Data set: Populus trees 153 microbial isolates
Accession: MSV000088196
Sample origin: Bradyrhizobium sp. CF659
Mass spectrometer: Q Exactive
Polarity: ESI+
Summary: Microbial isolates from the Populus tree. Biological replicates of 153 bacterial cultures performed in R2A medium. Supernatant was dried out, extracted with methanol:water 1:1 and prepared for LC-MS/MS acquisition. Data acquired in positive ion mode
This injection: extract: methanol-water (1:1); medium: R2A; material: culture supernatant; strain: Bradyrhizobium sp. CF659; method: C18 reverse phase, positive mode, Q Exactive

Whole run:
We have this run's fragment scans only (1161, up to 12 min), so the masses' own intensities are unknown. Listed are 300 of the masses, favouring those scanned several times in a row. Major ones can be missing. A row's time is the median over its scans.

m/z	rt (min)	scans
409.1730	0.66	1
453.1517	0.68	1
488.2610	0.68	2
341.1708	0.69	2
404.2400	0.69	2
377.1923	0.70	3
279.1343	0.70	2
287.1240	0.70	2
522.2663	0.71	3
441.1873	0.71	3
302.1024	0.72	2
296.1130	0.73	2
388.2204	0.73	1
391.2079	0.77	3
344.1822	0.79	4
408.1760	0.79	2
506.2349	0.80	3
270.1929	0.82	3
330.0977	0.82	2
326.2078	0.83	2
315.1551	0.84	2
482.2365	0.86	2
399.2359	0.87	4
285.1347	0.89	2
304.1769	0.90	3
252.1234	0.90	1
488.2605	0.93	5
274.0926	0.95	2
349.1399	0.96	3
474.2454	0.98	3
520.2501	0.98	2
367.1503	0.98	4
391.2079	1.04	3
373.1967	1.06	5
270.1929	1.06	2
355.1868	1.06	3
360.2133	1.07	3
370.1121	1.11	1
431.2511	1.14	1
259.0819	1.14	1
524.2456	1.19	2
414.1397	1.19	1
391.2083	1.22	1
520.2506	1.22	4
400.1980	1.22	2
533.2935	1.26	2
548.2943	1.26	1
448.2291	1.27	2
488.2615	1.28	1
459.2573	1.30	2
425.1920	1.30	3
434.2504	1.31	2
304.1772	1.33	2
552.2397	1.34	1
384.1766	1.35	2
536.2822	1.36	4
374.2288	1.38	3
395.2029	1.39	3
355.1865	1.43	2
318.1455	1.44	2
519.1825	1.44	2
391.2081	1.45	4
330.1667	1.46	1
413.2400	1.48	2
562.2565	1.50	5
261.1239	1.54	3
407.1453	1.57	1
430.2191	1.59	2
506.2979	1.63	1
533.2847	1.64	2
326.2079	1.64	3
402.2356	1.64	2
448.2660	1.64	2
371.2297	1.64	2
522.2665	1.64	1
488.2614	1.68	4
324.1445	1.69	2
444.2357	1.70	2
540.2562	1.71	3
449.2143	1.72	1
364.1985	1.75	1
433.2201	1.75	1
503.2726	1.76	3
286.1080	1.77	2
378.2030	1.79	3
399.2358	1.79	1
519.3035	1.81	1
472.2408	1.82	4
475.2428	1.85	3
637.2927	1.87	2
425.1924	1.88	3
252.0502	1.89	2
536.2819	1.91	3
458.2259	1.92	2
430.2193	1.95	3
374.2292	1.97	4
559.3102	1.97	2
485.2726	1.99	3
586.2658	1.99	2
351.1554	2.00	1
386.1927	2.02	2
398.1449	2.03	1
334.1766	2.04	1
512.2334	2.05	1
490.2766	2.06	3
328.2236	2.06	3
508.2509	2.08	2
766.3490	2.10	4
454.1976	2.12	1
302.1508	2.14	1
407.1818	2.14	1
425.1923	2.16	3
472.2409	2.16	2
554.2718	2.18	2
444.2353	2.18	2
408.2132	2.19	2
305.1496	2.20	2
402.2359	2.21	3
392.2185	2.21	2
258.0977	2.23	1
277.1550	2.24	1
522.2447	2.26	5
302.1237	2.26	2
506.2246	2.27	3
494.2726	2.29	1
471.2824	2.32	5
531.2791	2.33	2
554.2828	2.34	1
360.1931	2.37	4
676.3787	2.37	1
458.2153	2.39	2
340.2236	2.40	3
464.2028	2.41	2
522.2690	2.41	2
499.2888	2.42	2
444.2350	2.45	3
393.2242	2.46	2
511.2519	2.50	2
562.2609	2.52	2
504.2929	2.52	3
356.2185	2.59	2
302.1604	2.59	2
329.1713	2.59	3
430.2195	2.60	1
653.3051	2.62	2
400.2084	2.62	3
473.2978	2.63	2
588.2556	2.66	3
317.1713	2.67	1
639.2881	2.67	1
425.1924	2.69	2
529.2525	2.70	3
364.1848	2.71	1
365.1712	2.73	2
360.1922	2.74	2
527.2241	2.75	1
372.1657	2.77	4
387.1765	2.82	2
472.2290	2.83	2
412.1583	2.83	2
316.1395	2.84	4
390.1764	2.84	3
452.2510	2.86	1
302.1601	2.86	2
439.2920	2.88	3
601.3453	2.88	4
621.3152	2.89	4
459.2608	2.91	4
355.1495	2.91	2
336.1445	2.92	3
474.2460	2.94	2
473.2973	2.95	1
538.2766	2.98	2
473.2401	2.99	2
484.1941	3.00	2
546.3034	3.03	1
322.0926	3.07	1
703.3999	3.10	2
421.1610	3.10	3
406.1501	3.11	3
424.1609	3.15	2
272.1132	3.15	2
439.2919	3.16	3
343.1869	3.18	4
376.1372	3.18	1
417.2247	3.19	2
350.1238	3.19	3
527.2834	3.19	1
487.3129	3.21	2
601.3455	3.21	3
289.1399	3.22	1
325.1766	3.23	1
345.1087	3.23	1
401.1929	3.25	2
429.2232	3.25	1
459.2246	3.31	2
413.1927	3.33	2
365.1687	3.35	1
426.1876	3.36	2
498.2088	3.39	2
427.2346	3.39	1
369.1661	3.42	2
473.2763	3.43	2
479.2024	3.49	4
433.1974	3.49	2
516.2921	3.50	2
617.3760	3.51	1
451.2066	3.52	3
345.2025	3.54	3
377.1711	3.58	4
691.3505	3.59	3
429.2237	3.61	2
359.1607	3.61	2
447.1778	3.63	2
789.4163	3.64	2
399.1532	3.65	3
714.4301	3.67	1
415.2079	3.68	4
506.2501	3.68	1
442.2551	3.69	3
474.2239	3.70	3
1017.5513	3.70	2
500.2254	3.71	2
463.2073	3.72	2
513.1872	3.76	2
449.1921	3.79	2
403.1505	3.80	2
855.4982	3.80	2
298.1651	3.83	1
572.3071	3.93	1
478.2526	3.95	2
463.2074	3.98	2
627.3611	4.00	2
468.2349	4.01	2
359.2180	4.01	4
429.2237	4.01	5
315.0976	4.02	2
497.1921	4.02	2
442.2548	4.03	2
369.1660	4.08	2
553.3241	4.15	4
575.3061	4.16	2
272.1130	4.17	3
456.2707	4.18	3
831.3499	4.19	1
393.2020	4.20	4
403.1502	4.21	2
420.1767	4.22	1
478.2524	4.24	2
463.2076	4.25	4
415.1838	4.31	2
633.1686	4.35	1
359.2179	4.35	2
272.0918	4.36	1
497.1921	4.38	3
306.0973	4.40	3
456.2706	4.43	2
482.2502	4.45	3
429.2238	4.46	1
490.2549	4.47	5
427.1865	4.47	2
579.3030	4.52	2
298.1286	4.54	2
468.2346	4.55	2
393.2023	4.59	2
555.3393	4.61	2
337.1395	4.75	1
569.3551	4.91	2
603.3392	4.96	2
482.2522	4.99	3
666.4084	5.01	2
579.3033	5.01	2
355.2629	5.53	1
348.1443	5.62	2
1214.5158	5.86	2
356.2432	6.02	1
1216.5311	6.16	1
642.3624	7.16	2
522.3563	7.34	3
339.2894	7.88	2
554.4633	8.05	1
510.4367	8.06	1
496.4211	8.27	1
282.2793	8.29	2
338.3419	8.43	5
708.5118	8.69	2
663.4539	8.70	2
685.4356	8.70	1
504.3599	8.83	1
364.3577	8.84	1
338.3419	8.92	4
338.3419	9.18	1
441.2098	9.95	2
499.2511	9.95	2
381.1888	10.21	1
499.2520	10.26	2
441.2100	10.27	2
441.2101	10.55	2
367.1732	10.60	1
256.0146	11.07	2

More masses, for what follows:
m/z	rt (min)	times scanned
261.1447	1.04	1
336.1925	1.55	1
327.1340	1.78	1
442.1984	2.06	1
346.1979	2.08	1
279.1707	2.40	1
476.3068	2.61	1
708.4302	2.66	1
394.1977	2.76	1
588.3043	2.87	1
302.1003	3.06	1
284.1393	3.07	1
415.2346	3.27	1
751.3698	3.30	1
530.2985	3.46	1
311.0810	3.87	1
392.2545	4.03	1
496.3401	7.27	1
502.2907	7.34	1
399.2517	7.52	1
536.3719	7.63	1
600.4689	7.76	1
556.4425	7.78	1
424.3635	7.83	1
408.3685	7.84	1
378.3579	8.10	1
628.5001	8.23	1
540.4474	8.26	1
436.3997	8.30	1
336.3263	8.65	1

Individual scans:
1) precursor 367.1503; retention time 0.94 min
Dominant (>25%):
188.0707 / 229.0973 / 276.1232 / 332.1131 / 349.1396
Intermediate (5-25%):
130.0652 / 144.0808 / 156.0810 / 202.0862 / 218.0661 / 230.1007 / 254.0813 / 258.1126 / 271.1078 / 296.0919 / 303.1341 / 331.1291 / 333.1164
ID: Likely 1-beta-D-Glucopyranosyl-L-tryptophan, NC(Cc1cn(C2OC(CO)C(O)C(O)C2O)c2ccccc12)C(=O)O or a close isomer (C17H22N2O7, [M+H]+). Estimated probability 0.84.

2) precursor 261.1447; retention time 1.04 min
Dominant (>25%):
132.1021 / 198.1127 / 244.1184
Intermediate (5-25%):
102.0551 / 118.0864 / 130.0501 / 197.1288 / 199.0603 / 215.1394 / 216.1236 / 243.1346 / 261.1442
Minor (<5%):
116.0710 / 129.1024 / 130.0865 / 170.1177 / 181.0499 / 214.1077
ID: Assigned ions: 244.1184 C11H18NO5+, 198.1127 C10H16NO3+, 132.1021 C6H14NO2+. Tentatively gamma-Glutamylleucine, CC(C)CC(NC(=O)CCC(N)C(=O)O)C(=O)O or a related isomer (C11H20N2O5, [M+H]+). Estimated probability 0.64. Class: Carboxylic acids and derivatives.

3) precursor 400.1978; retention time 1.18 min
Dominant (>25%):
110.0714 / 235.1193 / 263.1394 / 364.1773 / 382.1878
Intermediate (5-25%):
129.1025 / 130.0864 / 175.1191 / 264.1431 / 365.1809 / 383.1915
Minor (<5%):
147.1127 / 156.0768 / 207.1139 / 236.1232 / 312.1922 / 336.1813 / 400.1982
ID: Tentatively NC(Cc1cnc[nH]1)C(=O)N1CCCC1C(=O)NC(Cc1ccccc1)C(=O)O or a related isomer (C20H25N5O4, [M+H]+). Estimated probability 0.63. Class: Polypeptides.

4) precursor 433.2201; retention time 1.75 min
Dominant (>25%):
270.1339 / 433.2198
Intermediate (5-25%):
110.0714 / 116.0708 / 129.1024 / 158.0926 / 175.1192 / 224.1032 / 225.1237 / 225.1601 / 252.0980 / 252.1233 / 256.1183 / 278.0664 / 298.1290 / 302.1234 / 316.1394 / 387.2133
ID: Tentatively PyroGlu-Phe-Arg, NC(N)=NCCCC(NC(=O)C(Cc1ccccc1)NC(=O)C1CCC(=O)N1)C(=O)O or a related isomer (C20H28N6O5, [M+H]+). A better scan would help confirm this. Estimated probability 0.51.
Structure candidates for C20H28N6O5 [M+H]+, most likely first:
  PyroGlu-Phe-Arg, NC(N)=NCCCC(NC(=O)C(Cc1ccccc1)NC(=O)C1CCC(=O)N1)C(=O)O (0.24)
  other (0.76)

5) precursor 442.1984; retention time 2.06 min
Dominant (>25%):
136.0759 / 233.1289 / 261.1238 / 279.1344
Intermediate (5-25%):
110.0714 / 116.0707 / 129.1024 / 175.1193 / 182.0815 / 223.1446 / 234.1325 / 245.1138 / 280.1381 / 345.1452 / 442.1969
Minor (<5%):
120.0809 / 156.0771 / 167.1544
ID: Peaks explained: 345.1452 C18H21N2O5+, 279.1344 C14H19N2O4+, 261.1238 C14H17N2O3+, 233.1289 C13H17N2O2+, 136.0759 C8H10NO+, 110.0714 C5H8N3+. Tentatively Pro-Tyr-Tyr, O=C(O)C(Cc1ccc(O)cc1)NC(=O)C(Cc1ccc(O)cc1)NC(=O)C1CCCN1 or a related isomer (C23H27N3O6, [M+H]+). Estimated probability 0.52. Class: Polypeptides.
Structure candidates for C23H27N3O6 [M+H]+, most likely first:
  Pro-Tyr-Tyr, O=C(O)C(Cc1ccc(O)cc1)NC(=O)C(Cc1ccc(O)cc1)NC(=O)C1CCCN1 (0.38)
  other (0.62)

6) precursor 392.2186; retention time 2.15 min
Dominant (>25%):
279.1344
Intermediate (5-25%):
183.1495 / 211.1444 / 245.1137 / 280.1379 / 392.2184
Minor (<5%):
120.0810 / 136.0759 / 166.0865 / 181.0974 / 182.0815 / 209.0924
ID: Tentatively Ile-Pro-Tyr, CCC(C)C(N)C(=O)N1CCCC1C(=O)NC(Cc1ccc(O)cc1)C(=O)O or a related isomer (C20H29N3O5, [M+H]+). Estimated probability 0.52. Class: Carboxylic acids and derivatives.
Structure candidates for C20H29N3O5 [M+H]+, most likely first:
  Ile-Pro-Tyr, CCC(C)C(N)C(=O)N1CCCC1C(=O)NC(Cc1ccc(O)cc1)C(=O)O (0.16)
  Leu-Pro-Tyr, CC(C)CC(N)C(=O)N1CCCC1C(=O)NC(Cc1ccc(O)cc1)C(=O)O (0.11)
  other (0.73)

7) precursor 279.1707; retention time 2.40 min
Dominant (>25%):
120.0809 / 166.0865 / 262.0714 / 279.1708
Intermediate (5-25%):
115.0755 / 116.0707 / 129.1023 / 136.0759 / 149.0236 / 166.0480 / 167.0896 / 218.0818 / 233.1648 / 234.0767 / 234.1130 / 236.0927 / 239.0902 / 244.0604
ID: Tentatively H-Leu-Phe-OH, CC(C)CC(N)C(=O)NC(Cc1ccccc1)C(=O)O or a related isomer (C15H22N2O3, [M+H]+). Estimated probability 0.54. Class: Carboxylic acids and derivatives.

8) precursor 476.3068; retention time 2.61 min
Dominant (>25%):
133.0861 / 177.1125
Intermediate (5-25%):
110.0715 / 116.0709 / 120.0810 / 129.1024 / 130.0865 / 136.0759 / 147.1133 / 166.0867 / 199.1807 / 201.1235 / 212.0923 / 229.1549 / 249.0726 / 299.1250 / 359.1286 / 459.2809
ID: Peaks explained: 459.2809 C20H43O11+, 212.0923 C10H14NO4+, 177.1125 C8H17O4+, 166.0867 C9H12NO2+, 133.0861 C6H13O3+. Likely decaethylene glycol, OCCOCCOCCOCCOCCOCCOCCOCCOCCOCCO or a close isomer (C20H42O11, [M+NH4]+). Estimated probability 0.79.
Structure candidates for C20H42O11 [M+NH4]+, most likely first:
  decaethylene glycol, OCCOCCOCCOCCOCCOCCOCCOCCOCCOCCO (0.36)
  other (0.64)

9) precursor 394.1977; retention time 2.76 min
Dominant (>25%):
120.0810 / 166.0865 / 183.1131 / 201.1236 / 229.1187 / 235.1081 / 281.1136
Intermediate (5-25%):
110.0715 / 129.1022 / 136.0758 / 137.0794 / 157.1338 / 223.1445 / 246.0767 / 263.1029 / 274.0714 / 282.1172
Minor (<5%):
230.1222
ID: Assigned product ions: 281.1136 C13H17N2O5+, 229.1187 C10H17N2O4+, 201.1236 C9H17N2O3+. Tentatively Leu-Asp-Phe, CC(C)CC(N)C(=O)NC(CC(=O)O)C(=O)NC(Cc1ccccc1)C(=O)O or a related isomer (C19H27N3O6, [M+H]+). Estimated probability 0.51.

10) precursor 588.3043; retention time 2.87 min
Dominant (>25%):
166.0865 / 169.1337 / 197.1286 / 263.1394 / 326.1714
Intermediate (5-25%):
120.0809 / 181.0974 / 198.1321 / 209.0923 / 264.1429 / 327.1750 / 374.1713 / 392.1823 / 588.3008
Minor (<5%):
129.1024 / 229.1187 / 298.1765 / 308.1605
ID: Likely CC(C)C(NC(=O)C1CCCN1)C(=O)NC(CCC(=O)O)C(=O)N1CCCC1C(=O)NC(Cc1ccccc1)C(=O)O or a close isomer (C29H41N5O8, [M+H]+). Estimated probability 0.80. Class: Polypeptides.

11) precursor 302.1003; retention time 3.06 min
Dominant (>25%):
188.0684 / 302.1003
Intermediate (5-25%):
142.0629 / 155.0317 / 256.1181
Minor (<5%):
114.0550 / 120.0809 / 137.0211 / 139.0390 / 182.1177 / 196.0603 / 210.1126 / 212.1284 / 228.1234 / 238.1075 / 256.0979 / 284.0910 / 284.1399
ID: Tentatively 5-[[(1S)-1-carboxy-2-phenylethyl]amino]-5-oxopentanoic acid, O=C(O)CCCC(=O)NC(Cc1ccccc1)C(=O)O or a related isomer (C14H17NO5, [M+Na]+). Estimated probability 0.50. Class: Carboxylic acids and derivatives.

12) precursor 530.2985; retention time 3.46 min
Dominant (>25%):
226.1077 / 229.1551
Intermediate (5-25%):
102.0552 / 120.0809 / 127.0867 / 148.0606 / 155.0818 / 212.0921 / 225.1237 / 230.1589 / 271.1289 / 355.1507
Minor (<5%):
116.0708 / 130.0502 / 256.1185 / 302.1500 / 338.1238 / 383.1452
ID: Fragment formulas: 229.1551 C11H21N2O3+, 226.1077 C11H16NO4+, 155.0818 C7H11N2O2+, 102.0552 C4H8NO2+. Tentatively CCC(C)C(NC(=O)C1CCCN1C(=O)C(Cc1ccccc1)NC(=O)C1CCCN1C(=O)CN)C(=O)O or a related isomer (C27H39N5O6, [M+H]+). Estimated probability 0.51.

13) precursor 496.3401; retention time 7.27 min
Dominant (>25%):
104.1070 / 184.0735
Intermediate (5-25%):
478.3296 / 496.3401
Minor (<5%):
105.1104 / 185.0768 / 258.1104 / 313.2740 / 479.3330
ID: Peaks explained: 478.3296 C24H49NO6P+, 184.0735 C5H15NO4P+, 104.1070 C5H14NO+. [M+H]+ of LPC 16:0, C24H50NO7P (rule-based lipid annotation).

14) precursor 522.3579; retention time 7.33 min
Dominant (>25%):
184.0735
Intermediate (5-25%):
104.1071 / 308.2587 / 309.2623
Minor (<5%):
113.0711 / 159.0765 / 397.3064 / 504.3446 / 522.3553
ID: LPC 18:1, C26H52NO7P, [M+H]+; lysophosphatidylcholine by its class-specific fragments.

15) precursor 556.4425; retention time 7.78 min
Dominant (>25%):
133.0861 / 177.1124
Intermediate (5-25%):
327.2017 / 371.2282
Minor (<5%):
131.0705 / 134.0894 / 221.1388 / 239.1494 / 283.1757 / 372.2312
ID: Fragments: 177.1124 C8H17O4+, 133.0861 C6H13O3+. Tentatively Octaethylene glycol monododecyl ether, CCCCCCCCCCCCOCCOCCOCCOCCOCCOCCOCCOCCO or a related isomer (C28H58O9, [M+NH4]+). Estimated probability 0.68. Class: Organooxygen compounds.

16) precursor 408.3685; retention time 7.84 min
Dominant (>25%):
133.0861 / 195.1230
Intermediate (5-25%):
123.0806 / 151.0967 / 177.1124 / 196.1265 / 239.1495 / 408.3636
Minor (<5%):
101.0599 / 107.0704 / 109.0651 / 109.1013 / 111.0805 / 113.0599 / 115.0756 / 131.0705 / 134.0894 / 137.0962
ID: Tentatively 2-[2-[2-(2-tetradecoxyethoxy)ethoxy]ethoxy]ethanol, CCCCCCCCCCCCCCOCCOCCOCCOCCO or a related isomer (C22H46O5, [M+NH4]+). Estimated probability 0.69. Class: Organooxygen compounds.

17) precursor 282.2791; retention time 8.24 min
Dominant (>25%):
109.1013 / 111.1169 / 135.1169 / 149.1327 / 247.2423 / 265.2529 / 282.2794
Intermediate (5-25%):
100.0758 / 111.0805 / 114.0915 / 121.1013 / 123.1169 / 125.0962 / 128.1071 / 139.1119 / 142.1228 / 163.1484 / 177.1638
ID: Assigned product ions: 265.2529 C18H33O+, 247.2423 C18H31+. Tentatively the lipid FA 18:1 amide (C18H35NO, [M+H]+). Estimated probability 0.52.

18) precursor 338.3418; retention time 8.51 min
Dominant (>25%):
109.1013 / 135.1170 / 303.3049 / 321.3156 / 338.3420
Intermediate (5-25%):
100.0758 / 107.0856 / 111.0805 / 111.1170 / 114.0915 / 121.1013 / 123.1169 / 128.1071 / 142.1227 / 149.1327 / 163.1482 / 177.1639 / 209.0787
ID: The precursor loses H3N (ammonia) to 321.3156. Level 3: C22H43NO | [M+H]+ | FA 22:1 amide or isomer. Class: fatty acid amide.

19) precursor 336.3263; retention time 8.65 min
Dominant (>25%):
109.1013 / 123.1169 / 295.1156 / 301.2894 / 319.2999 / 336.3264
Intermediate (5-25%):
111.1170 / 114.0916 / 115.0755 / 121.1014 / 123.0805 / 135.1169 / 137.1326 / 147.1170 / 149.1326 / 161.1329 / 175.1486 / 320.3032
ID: Likely the lipid FA 22:2 amide (C22H41NO, [M+H]+). Estimated probability 0.82.

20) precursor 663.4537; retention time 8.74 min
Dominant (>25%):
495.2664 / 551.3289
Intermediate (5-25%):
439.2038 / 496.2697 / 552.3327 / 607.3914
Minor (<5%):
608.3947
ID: C42H63O4P, seen as [M+H]+. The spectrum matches Tris(2,4-di-tert-butylphenyl)phosphate, CC(C)(C)c1ccc(OP(=O)(Oc2ccc(C(C)(C)C)cc2C(C)(C)C)Oc2ccc(C(C)(C)C)cc2C(C)(C)C)c(C(C)(C)C)c1 (MSI level 2). Compound class: Organic acids and derivatives / Organic phosphoric acids and derivatives.

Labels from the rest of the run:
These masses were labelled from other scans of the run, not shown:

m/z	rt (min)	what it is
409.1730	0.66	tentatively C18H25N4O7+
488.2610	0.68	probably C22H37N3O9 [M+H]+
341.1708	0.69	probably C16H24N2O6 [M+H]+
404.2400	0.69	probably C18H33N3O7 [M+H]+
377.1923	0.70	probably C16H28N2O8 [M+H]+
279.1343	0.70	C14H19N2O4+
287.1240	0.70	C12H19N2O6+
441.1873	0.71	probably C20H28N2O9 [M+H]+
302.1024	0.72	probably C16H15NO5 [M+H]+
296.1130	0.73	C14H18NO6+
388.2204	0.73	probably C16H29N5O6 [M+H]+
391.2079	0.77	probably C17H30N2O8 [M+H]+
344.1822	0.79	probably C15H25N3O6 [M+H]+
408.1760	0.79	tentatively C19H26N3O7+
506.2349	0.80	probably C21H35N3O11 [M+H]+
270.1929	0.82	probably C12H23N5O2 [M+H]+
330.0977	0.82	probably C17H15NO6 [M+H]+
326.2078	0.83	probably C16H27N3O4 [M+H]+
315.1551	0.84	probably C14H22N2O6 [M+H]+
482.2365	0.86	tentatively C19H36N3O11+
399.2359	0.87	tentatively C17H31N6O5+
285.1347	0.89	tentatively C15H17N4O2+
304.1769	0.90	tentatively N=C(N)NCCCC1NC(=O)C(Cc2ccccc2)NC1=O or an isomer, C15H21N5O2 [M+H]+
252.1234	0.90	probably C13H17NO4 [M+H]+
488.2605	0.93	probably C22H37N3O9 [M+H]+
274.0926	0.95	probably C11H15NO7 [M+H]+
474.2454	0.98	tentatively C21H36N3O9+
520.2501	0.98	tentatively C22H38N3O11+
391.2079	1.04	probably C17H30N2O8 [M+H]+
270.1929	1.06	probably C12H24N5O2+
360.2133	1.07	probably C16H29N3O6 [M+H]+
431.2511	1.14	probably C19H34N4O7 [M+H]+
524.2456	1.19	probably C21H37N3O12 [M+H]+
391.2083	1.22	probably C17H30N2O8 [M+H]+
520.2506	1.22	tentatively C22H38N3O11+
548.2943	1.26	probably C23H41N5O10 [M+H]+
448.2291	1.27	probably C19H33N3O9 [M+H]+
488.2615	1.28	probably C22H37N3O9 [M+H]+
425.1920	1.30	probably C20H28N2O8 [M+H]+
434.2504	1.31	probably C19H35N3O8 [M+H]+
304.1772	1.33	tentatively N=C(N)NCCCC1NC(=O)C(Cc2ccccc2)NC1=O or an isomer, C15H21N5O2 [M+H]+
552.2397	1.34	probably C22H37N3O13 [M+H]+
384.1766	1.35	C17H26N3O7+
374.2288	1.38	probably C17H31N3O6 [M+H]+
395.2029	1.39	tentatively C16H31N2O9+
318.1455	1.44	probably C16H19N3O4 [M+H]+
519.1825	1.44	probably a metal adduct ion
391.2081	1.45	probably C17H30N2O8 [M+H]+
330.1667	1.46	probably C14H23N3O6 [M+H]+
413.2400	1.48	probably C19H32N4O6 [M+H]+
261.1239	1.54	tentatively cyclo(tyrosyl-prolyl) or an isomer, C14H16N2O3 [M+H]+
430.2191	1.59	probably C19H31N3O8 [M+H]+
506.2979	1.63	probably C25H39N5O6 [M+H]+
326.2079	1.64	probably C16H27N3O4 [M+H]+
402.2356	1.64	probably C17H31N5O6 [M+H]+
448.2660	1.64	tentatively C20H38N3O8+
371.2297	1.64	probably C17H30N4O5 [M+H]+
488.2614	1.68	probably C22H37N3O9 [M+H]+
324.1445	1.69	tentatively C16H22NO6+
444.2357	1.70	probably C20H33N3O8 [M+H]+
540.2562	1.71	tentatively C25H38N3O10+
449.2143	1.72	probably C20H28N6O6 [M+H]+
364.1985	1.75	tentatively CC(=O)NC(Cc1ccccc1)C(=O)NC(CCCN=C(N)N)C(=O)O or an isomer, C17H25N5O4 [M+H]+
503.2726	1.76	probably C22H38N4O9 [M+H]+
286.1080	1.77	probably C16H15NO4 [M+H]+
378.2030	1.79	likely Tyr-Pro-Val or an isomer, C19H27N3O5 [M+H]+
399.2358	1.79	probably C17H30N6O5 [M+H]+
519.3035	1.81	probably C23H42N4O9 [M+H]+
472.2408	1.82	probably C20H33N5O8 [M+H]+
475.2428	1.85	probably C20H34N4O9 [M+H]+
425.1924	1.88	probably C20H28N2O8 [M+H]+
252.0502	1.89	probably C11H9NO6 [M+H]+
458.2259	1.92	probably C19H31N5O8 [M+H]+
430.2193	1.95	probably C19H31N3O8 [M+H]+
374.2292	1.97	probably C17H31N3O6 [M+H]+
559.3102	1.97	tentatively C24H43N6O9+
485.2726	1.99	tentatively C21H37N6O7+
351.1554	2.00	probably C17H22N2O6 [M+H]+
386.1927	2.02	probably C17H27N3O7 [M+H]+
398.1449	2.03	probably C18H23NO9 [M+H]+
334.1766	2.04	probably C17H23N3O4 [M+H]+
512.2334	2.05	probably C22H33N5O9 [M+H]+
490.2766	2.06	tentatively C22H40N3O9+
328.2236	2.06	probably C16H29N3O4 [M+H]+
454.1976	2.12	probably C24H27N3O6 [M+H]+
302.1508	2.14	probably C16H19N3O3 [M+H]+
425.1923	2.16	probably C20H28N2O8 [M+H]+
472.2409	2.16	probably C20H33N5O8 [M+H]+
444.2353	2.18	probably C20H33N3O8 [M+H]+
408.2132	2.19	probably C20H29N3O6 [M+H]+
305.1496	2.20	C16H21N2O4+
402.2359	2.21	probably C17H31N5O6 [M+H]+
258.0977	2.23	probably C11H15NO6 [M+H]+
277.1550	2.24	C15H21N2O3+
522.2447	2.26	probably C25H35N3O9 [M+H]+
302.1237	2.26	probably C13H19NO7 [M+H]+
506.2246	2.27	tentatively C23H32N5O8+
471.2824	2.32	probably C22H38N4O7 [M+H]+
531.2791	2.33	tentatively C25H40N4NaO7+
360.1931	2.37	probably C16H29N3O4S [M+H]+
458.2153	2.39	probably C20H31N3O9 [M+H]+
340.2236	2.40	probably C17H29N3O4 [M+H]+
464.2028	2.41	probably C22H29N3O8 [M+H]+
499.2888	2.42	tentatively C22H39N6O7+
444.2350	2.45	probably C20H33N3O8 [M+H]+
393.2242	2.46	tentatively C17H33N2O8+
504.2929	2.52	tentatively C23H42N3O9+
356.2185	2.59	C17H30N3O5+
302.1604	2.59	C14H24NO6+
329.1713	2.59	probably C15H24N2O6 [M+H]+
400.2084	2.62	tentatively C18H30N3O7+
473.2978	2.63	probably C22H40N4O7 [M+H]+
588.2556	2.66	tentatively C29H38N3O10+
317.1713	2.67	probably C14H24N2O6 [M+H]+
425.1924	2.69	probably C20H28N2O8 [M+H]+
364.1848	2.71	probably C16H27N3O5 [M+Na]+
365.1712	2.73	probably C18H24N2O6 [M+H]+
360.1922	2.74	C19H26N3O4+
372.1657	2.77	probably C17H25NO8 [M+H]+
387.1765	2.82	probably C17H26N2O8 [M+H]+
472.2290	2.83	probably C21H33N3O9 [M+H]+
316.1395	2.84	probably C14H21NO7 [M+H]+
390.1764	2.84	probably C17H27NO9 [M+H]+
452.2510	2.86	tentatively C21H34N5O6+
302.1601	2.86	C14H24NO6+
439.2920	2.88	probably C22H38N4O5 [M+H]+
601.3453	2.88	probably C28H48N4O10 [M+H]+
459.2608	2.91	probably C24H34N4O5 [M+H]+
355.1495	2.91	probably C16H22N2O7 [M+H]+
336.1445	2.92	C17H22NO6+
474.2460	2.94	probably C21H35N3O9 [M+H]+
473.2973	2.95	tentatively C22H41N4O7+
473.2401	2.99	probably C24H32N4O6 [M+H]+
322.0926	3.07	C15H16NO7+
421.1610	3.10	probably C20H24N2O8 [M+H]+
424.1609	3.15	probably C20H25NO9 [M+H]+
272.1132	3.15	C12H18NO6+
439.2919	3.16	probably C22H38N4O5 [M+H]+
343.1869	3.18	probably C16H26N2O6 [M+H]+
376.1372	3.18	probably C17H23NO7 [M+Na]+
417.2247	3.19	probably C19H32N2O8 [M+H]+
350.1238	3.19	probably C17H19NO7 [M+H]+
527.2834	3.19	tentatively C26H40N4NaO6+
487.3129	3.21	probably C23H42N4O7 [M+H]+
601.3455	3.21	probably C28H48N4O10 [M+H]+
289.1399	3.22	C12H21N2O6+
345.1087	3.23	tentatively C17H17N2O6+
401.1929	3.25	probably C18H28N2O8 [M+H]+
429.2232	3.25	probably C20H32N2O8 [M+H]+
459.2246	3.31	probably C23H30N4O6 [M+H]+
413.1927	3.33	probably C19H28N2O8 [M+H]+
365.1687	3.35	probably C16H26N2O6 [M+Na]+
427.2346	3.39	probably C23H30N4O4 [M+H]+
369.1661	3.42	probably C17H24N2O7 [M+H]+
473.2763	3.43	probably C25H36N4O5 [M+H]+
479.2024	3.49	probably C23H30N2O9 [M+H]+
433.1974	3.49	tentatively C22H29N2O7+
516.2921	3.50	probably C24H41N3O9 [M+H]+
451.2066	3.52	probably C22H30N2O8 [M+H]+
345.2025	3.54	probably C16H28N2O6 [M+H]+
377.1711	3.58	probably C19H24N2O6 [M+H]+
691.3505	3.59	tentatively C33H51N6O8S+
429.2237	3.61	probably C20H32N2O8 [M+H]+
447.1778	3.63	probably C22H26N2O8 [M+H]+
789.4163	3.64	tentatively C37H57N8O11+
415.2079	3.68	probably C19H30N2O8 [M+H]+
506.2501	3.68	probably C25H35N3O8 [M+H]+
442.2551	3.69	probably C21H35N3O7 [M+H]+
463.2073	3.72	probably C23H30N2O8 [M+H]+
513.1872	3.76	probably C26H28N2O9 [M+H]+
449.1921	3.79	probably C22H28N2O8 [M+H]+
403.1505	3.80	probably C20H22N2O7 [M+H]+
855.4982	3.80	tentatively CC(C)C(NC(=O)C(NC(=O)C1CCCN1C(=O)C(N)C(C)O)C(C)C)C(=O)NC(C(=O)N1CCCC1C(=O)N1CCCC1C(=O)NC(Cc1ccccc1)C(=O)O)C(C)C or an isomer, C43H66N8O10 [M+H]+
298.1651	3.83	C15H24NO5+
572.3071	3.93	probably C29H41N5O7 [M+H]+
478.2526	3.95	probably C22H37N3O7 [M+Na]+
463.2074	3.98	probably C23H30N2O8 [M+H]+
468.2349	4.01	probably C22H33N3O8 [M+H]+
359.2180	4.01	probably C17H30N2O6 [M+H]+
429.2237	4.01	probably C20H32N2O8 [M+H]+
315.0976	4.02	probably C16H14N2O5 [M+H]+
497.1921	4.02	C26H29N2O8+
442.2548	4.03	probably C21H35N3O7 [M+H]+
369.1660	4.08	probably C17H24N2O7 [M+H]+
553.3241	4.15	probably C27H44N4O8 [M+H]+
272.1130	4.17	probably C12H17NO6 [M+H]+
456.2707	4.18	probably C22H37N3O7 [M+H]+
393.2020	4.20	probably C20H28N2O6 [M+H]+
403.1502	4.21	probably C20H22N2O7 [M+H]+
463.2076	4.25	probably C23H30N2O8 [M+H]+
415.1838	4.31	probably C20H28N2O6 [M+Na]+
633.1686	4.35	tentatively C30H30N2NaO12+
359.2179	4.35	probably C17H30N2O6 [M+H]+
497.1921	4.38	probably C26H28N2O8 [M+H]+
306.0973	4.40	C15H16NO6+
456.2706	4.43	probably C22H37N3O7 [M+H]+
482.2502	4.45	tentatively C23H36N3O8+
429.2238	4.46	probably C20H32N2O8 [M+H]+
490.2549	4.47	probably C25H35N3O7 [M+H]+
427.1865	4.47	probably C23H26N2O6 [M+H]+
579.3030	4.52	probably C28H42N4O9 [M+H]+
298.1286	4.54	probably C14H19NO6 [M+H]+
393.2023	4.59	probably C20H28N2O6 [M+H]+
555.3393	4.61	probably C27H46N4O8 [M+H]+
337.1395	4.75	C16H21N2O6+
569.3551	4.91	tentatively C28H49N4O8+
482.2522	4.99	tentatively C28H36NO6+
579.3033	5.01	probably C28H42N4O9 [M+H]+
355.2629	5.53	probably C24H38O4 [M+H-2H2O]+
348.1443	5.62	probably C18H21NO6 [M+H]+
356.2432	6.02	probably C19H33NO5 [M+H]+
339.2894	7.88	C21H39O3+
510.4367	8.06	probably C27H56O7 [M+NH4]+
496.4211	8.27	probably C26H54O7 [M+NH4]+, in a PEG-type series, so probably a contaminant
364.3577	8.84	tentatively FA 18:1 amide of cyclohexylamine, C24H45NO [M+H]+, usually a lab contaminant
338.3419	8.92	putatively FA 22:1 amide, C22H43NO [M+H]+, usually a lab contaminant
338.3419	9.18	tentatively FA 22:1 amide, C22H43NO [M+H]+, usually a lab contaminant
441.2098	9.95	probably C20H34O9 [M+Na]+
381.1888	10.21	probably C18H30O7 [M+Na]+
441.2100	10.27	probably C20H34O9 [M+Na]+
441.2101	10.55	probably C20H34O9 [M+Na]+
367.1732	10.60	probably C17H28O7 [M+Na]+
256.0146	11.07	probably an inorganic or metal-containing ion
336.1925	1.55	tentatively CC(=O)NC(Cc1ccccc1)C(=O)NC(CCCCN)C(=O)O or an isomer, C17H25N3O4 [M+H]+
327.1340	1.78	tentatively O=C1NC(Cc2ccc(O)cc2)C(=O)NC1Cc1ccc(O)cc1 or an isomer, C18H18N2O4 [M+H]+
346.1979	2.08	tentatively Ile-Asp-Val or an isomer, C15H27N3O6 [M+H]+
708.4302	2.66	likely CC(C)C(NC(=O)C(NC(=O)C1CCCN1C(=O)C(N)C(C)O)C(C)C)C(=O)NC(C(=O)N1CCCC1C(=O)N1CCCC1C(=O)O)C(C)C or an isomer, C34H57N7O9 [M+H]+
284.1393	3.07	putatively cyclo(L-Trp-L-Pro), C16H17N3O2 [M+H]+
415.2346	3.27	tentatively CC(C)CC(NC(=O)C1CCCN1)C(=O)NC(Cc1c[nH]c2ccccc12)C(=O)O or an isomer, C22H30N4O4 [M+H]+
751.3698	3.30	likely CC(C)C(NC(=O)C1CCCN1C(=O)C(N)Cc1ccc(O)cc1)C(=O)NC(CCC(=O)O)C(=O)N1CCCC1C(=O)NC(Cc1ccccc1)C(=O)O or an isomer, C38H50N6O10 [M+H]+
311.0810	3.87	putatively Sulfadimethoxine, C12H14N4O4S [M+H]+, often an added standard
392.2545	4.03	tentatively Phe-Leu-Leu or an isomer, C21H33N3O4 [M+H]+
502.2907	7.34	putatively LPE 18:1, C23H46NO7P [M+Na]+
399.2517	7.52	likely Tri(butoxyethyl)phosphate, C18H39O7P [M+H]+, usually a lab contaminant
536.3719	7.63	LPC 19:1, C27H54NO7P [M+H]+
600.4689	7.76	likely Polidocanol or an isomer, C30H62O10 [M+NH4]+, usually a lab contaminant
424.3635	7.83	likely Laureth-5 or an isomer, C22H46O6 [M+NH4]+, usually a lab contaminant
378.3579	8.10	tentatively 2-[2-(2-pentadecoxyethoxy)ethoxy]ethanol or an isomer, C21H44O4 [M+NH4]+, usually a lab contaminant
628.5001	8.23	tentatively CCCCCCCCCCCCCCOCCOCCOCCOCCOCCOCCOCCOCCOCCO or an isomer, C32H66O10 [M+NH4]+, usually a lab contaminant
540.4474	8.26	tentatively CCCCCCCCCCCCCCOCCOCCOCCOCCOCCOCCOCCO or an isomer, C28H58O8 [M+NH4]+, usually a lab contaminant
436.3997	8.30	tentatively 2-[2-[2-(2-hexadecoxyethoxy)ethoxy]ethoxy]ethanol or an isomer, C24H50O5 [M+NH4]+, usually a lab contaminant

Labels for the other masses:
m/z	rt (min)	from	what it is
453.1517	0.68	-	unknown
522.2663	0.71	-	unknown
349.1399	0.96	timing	probably [M+H-H2O]+ of the molecule that gives 367.1503 (likely 1-beta-D-Glucopyranosyl-L-tryptophan or an isomer)
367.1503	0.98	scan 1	likely 1-beta-D-Glucopyranosyl-L-tryptophan or an isomer, C17H22N2O7 [M+H]+
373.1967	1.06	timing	probably [M+H-H2O]+ of the molecule that gives 391.2079 (C17H30N2O8)
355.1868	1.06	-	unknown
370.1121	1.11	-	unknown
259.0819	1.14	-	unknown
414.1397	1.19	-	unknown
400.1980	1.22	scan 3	tentatively NC(Cc1cnc[nH]1)C(=O)N1CCCC1C(=O)NC(Cc1ccccc1)C(=O)O or an isomer, C20H25N5O4 [M+H]+
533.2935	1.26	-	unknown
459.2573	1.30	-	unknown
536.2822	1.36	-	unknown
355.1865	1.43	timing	probably [M+H-2H2O]+ of the molecule that gives 391.2081 (C17H30N2O8)
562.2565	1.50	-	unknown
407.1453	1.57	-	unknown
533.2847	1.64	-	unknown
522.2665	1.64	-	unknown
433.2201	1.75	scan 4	tentatively PyroGlu-Phe-Arg or an isomer, C20H28N6O5 [M+H]+
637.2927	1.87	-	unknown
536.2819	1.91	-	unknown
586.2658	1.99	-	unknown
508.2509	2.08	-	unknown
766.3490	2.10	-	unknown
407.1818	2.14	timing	probably [M+H-H2O]+ of the molecule that gives 425.1923 (C20H28N2O8)
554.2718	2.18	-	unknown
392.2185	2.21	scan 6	tentatively Ile-Pro-Tyr or an isomer, C20H29N3O5 [M+H]+
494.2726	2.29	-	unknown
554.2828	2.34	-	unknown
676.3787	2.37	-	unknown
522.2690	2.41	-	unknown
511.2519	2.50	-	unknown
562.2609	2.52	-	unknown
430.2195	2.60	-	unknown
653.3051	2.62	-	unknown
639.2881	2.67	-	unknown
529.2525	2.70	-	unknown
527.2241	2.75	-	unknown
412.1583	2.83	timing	probably [M+Na]+ of the molecule that gives 390.1764 (C17H27NO9)
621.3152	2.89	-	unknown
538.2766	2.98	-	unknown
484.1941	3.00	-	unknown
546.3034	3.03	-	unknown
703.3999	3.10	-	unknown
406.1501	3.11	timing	probably [M+H-H2O]+ of the molecule that gives 424.1609 (C20H25NO9)
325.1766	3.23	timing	probably [M+H-H2O]+ of the molecule that gives 343.1869 (C16H26N2O6)
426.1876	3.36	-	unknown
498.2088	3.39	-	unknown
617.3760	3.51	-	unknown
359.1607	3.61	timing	probably [M+H-H2O]+ of the molecule that gives 377.1711 (C19H24N2O6)
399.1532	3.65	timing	probably [M+Na]+ of the molecule that gives 377.1711 (C19H24N2O6)
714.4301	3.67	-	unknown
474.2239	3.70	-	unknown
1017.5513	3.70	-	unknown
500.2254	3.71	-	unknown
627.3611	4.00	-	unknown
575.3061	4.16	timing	probably [M+Na]+ of the molecule that gives 553.3241 (C27H44N4O8)
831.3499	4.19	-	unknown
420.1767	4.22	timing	probably [M+NH4]+ of the molecule that gives 403.1502 (C20H22N2O7)
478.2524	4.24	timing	probably [M+Na]+ of the molecule that gives 456.2707 (C22H37N3O7)
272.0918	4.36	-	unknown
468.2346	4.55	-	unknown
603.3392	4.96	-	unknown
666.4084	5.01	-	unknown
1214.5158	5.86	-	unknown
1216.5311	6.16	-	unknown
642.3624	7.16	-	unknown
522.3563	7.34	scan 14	LPC 18:1, C26H52NO7P [M+H]+
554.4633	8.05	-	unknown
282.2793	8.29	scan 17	tentatively FA 18:1 amide, C18H35NO [M+H]+, usually a lab contaminant
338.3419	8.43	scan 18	tentatively FA 22:1 amide or an isomer, C22H43NO [M+H]+, usually a lab contaminant
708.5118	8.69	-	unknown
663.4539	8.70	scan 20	putatively Tris(2,4-di-tert-butylphenyl)phosphate, C42H63O4P [M+H]+, usually a lab contaminant
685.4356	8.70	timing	probably [M+Na]+ of the molecule that gives 663.4539 (putatively Tris(2,4-di-tert-butylphenyl)phosphate), usually a lab contaminant
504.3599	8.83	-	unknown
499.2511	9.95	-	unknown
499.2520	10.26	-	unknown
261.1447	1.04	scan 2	tentatively gamma-Glutamylleucine or an isomer, C11H20N2O5 [M+H]+
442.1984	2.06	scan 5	tentatively Pro-Tyr-Tyr or an isomer, C23H27N3O6 [M+H]+
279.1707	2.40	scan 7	tentatively H-Leu-Phe-OH or an isomer, C15H22N2O3 [M+H]+
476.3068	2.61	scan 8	likely decaethylene glycol or an isomer, C20H42O11 [M+NH4]+, usually a lab contaminant
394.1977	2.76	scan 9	tentatively Leu-Asp-Phe or an isomer, C19H27N3O6 [M+H]+
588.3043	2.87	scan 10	likely CC(C)C(NC(=O)C1CCCN1)C(=O)NC(CCC(=O)O)C(=O)N1CCCC1C(=O)NC(Cc1ccccc1)C(=O)O or an isomer, C29H41N5O8 [M+H]+
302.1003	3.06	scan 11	tentatively 5-[[(1S)-1-carboxy-2-phenylethyl]amino]-5-oxopentanoic acid or an isomer, C14H17NO5 [M+Na]+
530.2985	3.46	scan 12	tentatively CCC(C)C(NC(=O)C1CCCN1C(=O)C(Cc1ccccc1)NC(=O)C1CCCN1C(=O)CN)C(=O)O or an isomer, C27H39N5O6 [M+H]+
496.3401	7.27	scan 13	LPC 16:0, C24H50NO7P [M+H]+
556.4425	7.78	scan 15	tentatively Octaethylene glycol monododecyl ether or an isomer, C28H58O9 [M+NH4]+, usually a lab contaminant
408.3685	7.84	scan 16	tentatively 2-[2-[2-(2-tetradecoxyethoxy)ethoxy]ethoxy]ethanol or an isomer, C22H46O5 [M+NH4]+, usually a lab contaminant
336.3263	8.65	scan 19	likely FA 22:2 amide, C22H41NO [M+H]+, usually a lab contaminant

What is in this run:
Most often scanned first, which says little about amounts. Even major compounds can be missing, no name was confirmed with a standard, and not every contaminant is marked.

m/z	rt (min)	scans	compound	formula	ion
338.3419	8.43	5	tentatively FA 22:1 amide or an isomer, usually a lab contaminant	C22H43NO	[M+H]+
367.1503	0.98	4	likely 1-beta-D-Glucopyranosyl-L-tryptophan or an isomer	C17H22N2O7	[M+H]+
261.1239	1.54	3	tentatively cyclo(tyrosyl-prolyl) or an isomer	C14H16N2O3	[M+H]+
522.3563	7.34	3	LPC 18:1	C26H52NO7P	[M+H]+
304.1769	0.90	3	tentatively N=C(N)NCCCC1NC(=O)C(Cc2ccccc2)NC1=O or an isomer	C15H21N5O2	[M+H]+
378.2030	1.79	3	likely Tyr-Pro-Val or an isomer	C19H27N3O5	[M+H]+
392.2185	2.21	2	tentatively Ile-Pro-Tyr or an isomer	C20H29N3O5	[M+H]+
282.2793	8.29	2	tentatively FA 18:1 amide, usually a lab contaminant	C18H35NO	[M+H]+
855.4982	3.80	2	tentatively CC(C)C(NC(=O)C(NC(=O)C1CCCN1C(=O)C(N)C(C)O)C(C)C)C(=O)NC(C(=O)N1CCCC1C(=O)N1CCCC1C(=O)NC(Cc1ccccc1)C(=O)O)C(C)C or an isomer	C43H66N8O10	[M+H]+
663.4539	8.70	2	putatively Tris(2,4-di-tert-butylphenyl)phosphate, usually a lab contaminant	C42H63O4P	[M+H]+
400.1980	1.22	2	tentatively NC(Cc1cnc[nH]1)C(=O)N1CCCC1C(=O)NC(Cc1ccccc1)C(=O)O or an isomer	C20H25N5O4	[M+H]+
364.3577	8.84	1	tentatively FA 18:1 amide of cyclohexylamine, usually a lab contaminant	C24H45NO	[M+H]+
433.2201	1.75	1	tentatively PyroGlu-Phe-Arg or an isomer	C20H28N6O5	[M+H]+
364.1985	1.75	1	tentatively CC(=O)NC(Cc1ccccc1)C(=O)NC(CCCN=C(N)N)C(=O)O or an isomer	C17H25N5O4	[M+H]+
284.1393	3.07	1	putatively cyclo(L-Trp-L-Pro)	C16H17N3O2	[M+H]+
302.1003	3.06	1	tentatively 5-[[(1S)-1-carboxy-2-phenylethyl]amino]-5-oxopentanoic acid or an isomer	C14H17NO5	[M+Na]+
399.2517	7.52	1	likely Tri(butoxyethyl)phosphate, usually a lab contaminant	C18H39O7P	[M+H]+
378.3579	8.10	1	tentatively 2-[2-(2-pentadecoxyethoxy)ethoxy]ethanol or an isomer, usually a lab contaminant	C21H44O4	[M+NH4]+
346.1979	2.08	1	tentatively Ile-Asp-Val or an isomer	C15H27N3O6	[M+H]+
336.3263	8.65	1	likely FA 22:2 amide, usually a lab contaminant	C22H41NO	[M+H]+
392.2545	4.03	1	tentatively Phe-Leu-Leu or an isomer	C21H33N3O4	[M+H]+
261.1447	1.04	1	tentatively gamma-Glutamylleucine or an isomer	C11H20N2O5	[M+H]+
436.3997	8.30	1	tentatively 2-[2-[2-(2-hexadecoxyethoxy)ethoxy]ethoxy]ethanol or an isomer, usually a lab contaminant	C24H50O5	[M+NH4]+
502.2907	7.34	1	putatively LPE 18:1	C23H46NO7P	[M+Na]+
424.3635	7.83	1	likely Laureth-5 or an isomer, usually a lab contaminant	C22H46O6	[M+NH4]+
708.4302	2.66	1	likely CC(C)C(NC(=O)C(NC(=O)C1CCCN1C(=O)C(N)C(C)O)C(C)C)C(=O)NC(C(=O)N1CCCC1C(=O)N1CCCC1C(=O)O)C(C)C or an isomer	C34H57N7O9	[M+H]+
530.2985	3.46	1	tentatively CCC(C)C(NC(=O)C1CCCN1C(=O)C(Cc1ccccc1)NC(=O)C1CCCN1C(=O)CN)C(=O)O or an isomer	C27H39N5O6	[M+H]+
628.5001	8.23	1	tentatively CCCCCCCCCCCCCCOCCOCCOCCOCCOCCOCCOCCOCCOCCO or an isomer, usually a lab contaminant	C32H66O10	[M+NH4]+
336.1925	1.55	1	tentatively CC(=O)NC(Cc1ccccc1)C(=O)NC(CCCCN)C(=O)O or an isomer	C17H25N3O4	[M+H]+
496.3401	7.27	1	LPC 16:0	C24H50NO7P	[M+H]+
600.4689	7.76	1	likely Polidocanol or an isomer, usually a lab contaminant	C30H62O10	[M+NH4]+
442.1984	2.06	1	tentatively Pro-Tyr-Tyr or an isomer	C23H27N3O6	[M+H]+
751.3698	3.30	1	likely CC(C)C(NC(=O)C1CCCN1C(=O)C(N)Cc1ccc(O)cc1)C(=O)NC(CCC(=O)O)C(=O)N1CCCC1C(=O)NC(Cc1ccccc1)C(=O)O or an isomer	C38H50N6O10	[M+H]+
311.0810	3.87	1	putatively Sulfadimethoxine, often an added standard	C12H14N4O4S	[M+H]+
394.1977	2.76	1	tentatively Leu-Asp-Phe or an isomer	C19H27N3O6	[M+H]+
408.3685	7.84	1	tentatively 2-[2-[2-(2-tetradecoxyethoxy)ethoxy]ethoxy]ethanol or an isomer, usually a lab contaminant	C22H46O5	[M+NH4]+
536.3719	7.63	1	LPC 19:1	C27H54NO7P	[M+H]+
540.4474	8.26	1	tentatively CCCCCCCCCCCCCCOCCOCCOCCOCCOCCOCCOCCO or an isomer, usually a lab contaminant	C28H58O8	[M+NH4]+
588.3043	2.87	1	likely CC(C)C(NC(=O)C1CCCN1)C(=O)NC(CCC(=O)O)C(=O)N1CCCC1C(=O)NC(Cc1ccccc1)C(=O)O or an isomer	C29H41N5O8	[M+H]+
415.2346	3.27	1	tentatively CC(C)CC(NC(=O)C1CCCN1)C(=O)NC(Cc1c[nH]c2ccccc12)C(=O)O or an isomer	C22H30N4O4	[M+H]+
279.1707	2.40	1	tentatively H-Leu-Phe-OH or an isomer	C15H22N2O3	[M+H]+
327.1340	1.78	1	tentatively O=C1NC(Cc2ccc(O)cc2)C(=O)NC1Cc1ccc(O)cc1 or an isomer	C18H18N2O4	[M+H]+
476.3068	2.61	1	likely decaethylene glycol or an isomer, usually a lab contaminant	C20H42O11	[M+NH4]+
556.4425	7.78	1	tentatively Octaethylene glycol monododecyl ether or an isomer, usually a lab contaminant	C28H58O9	[M+NH4]+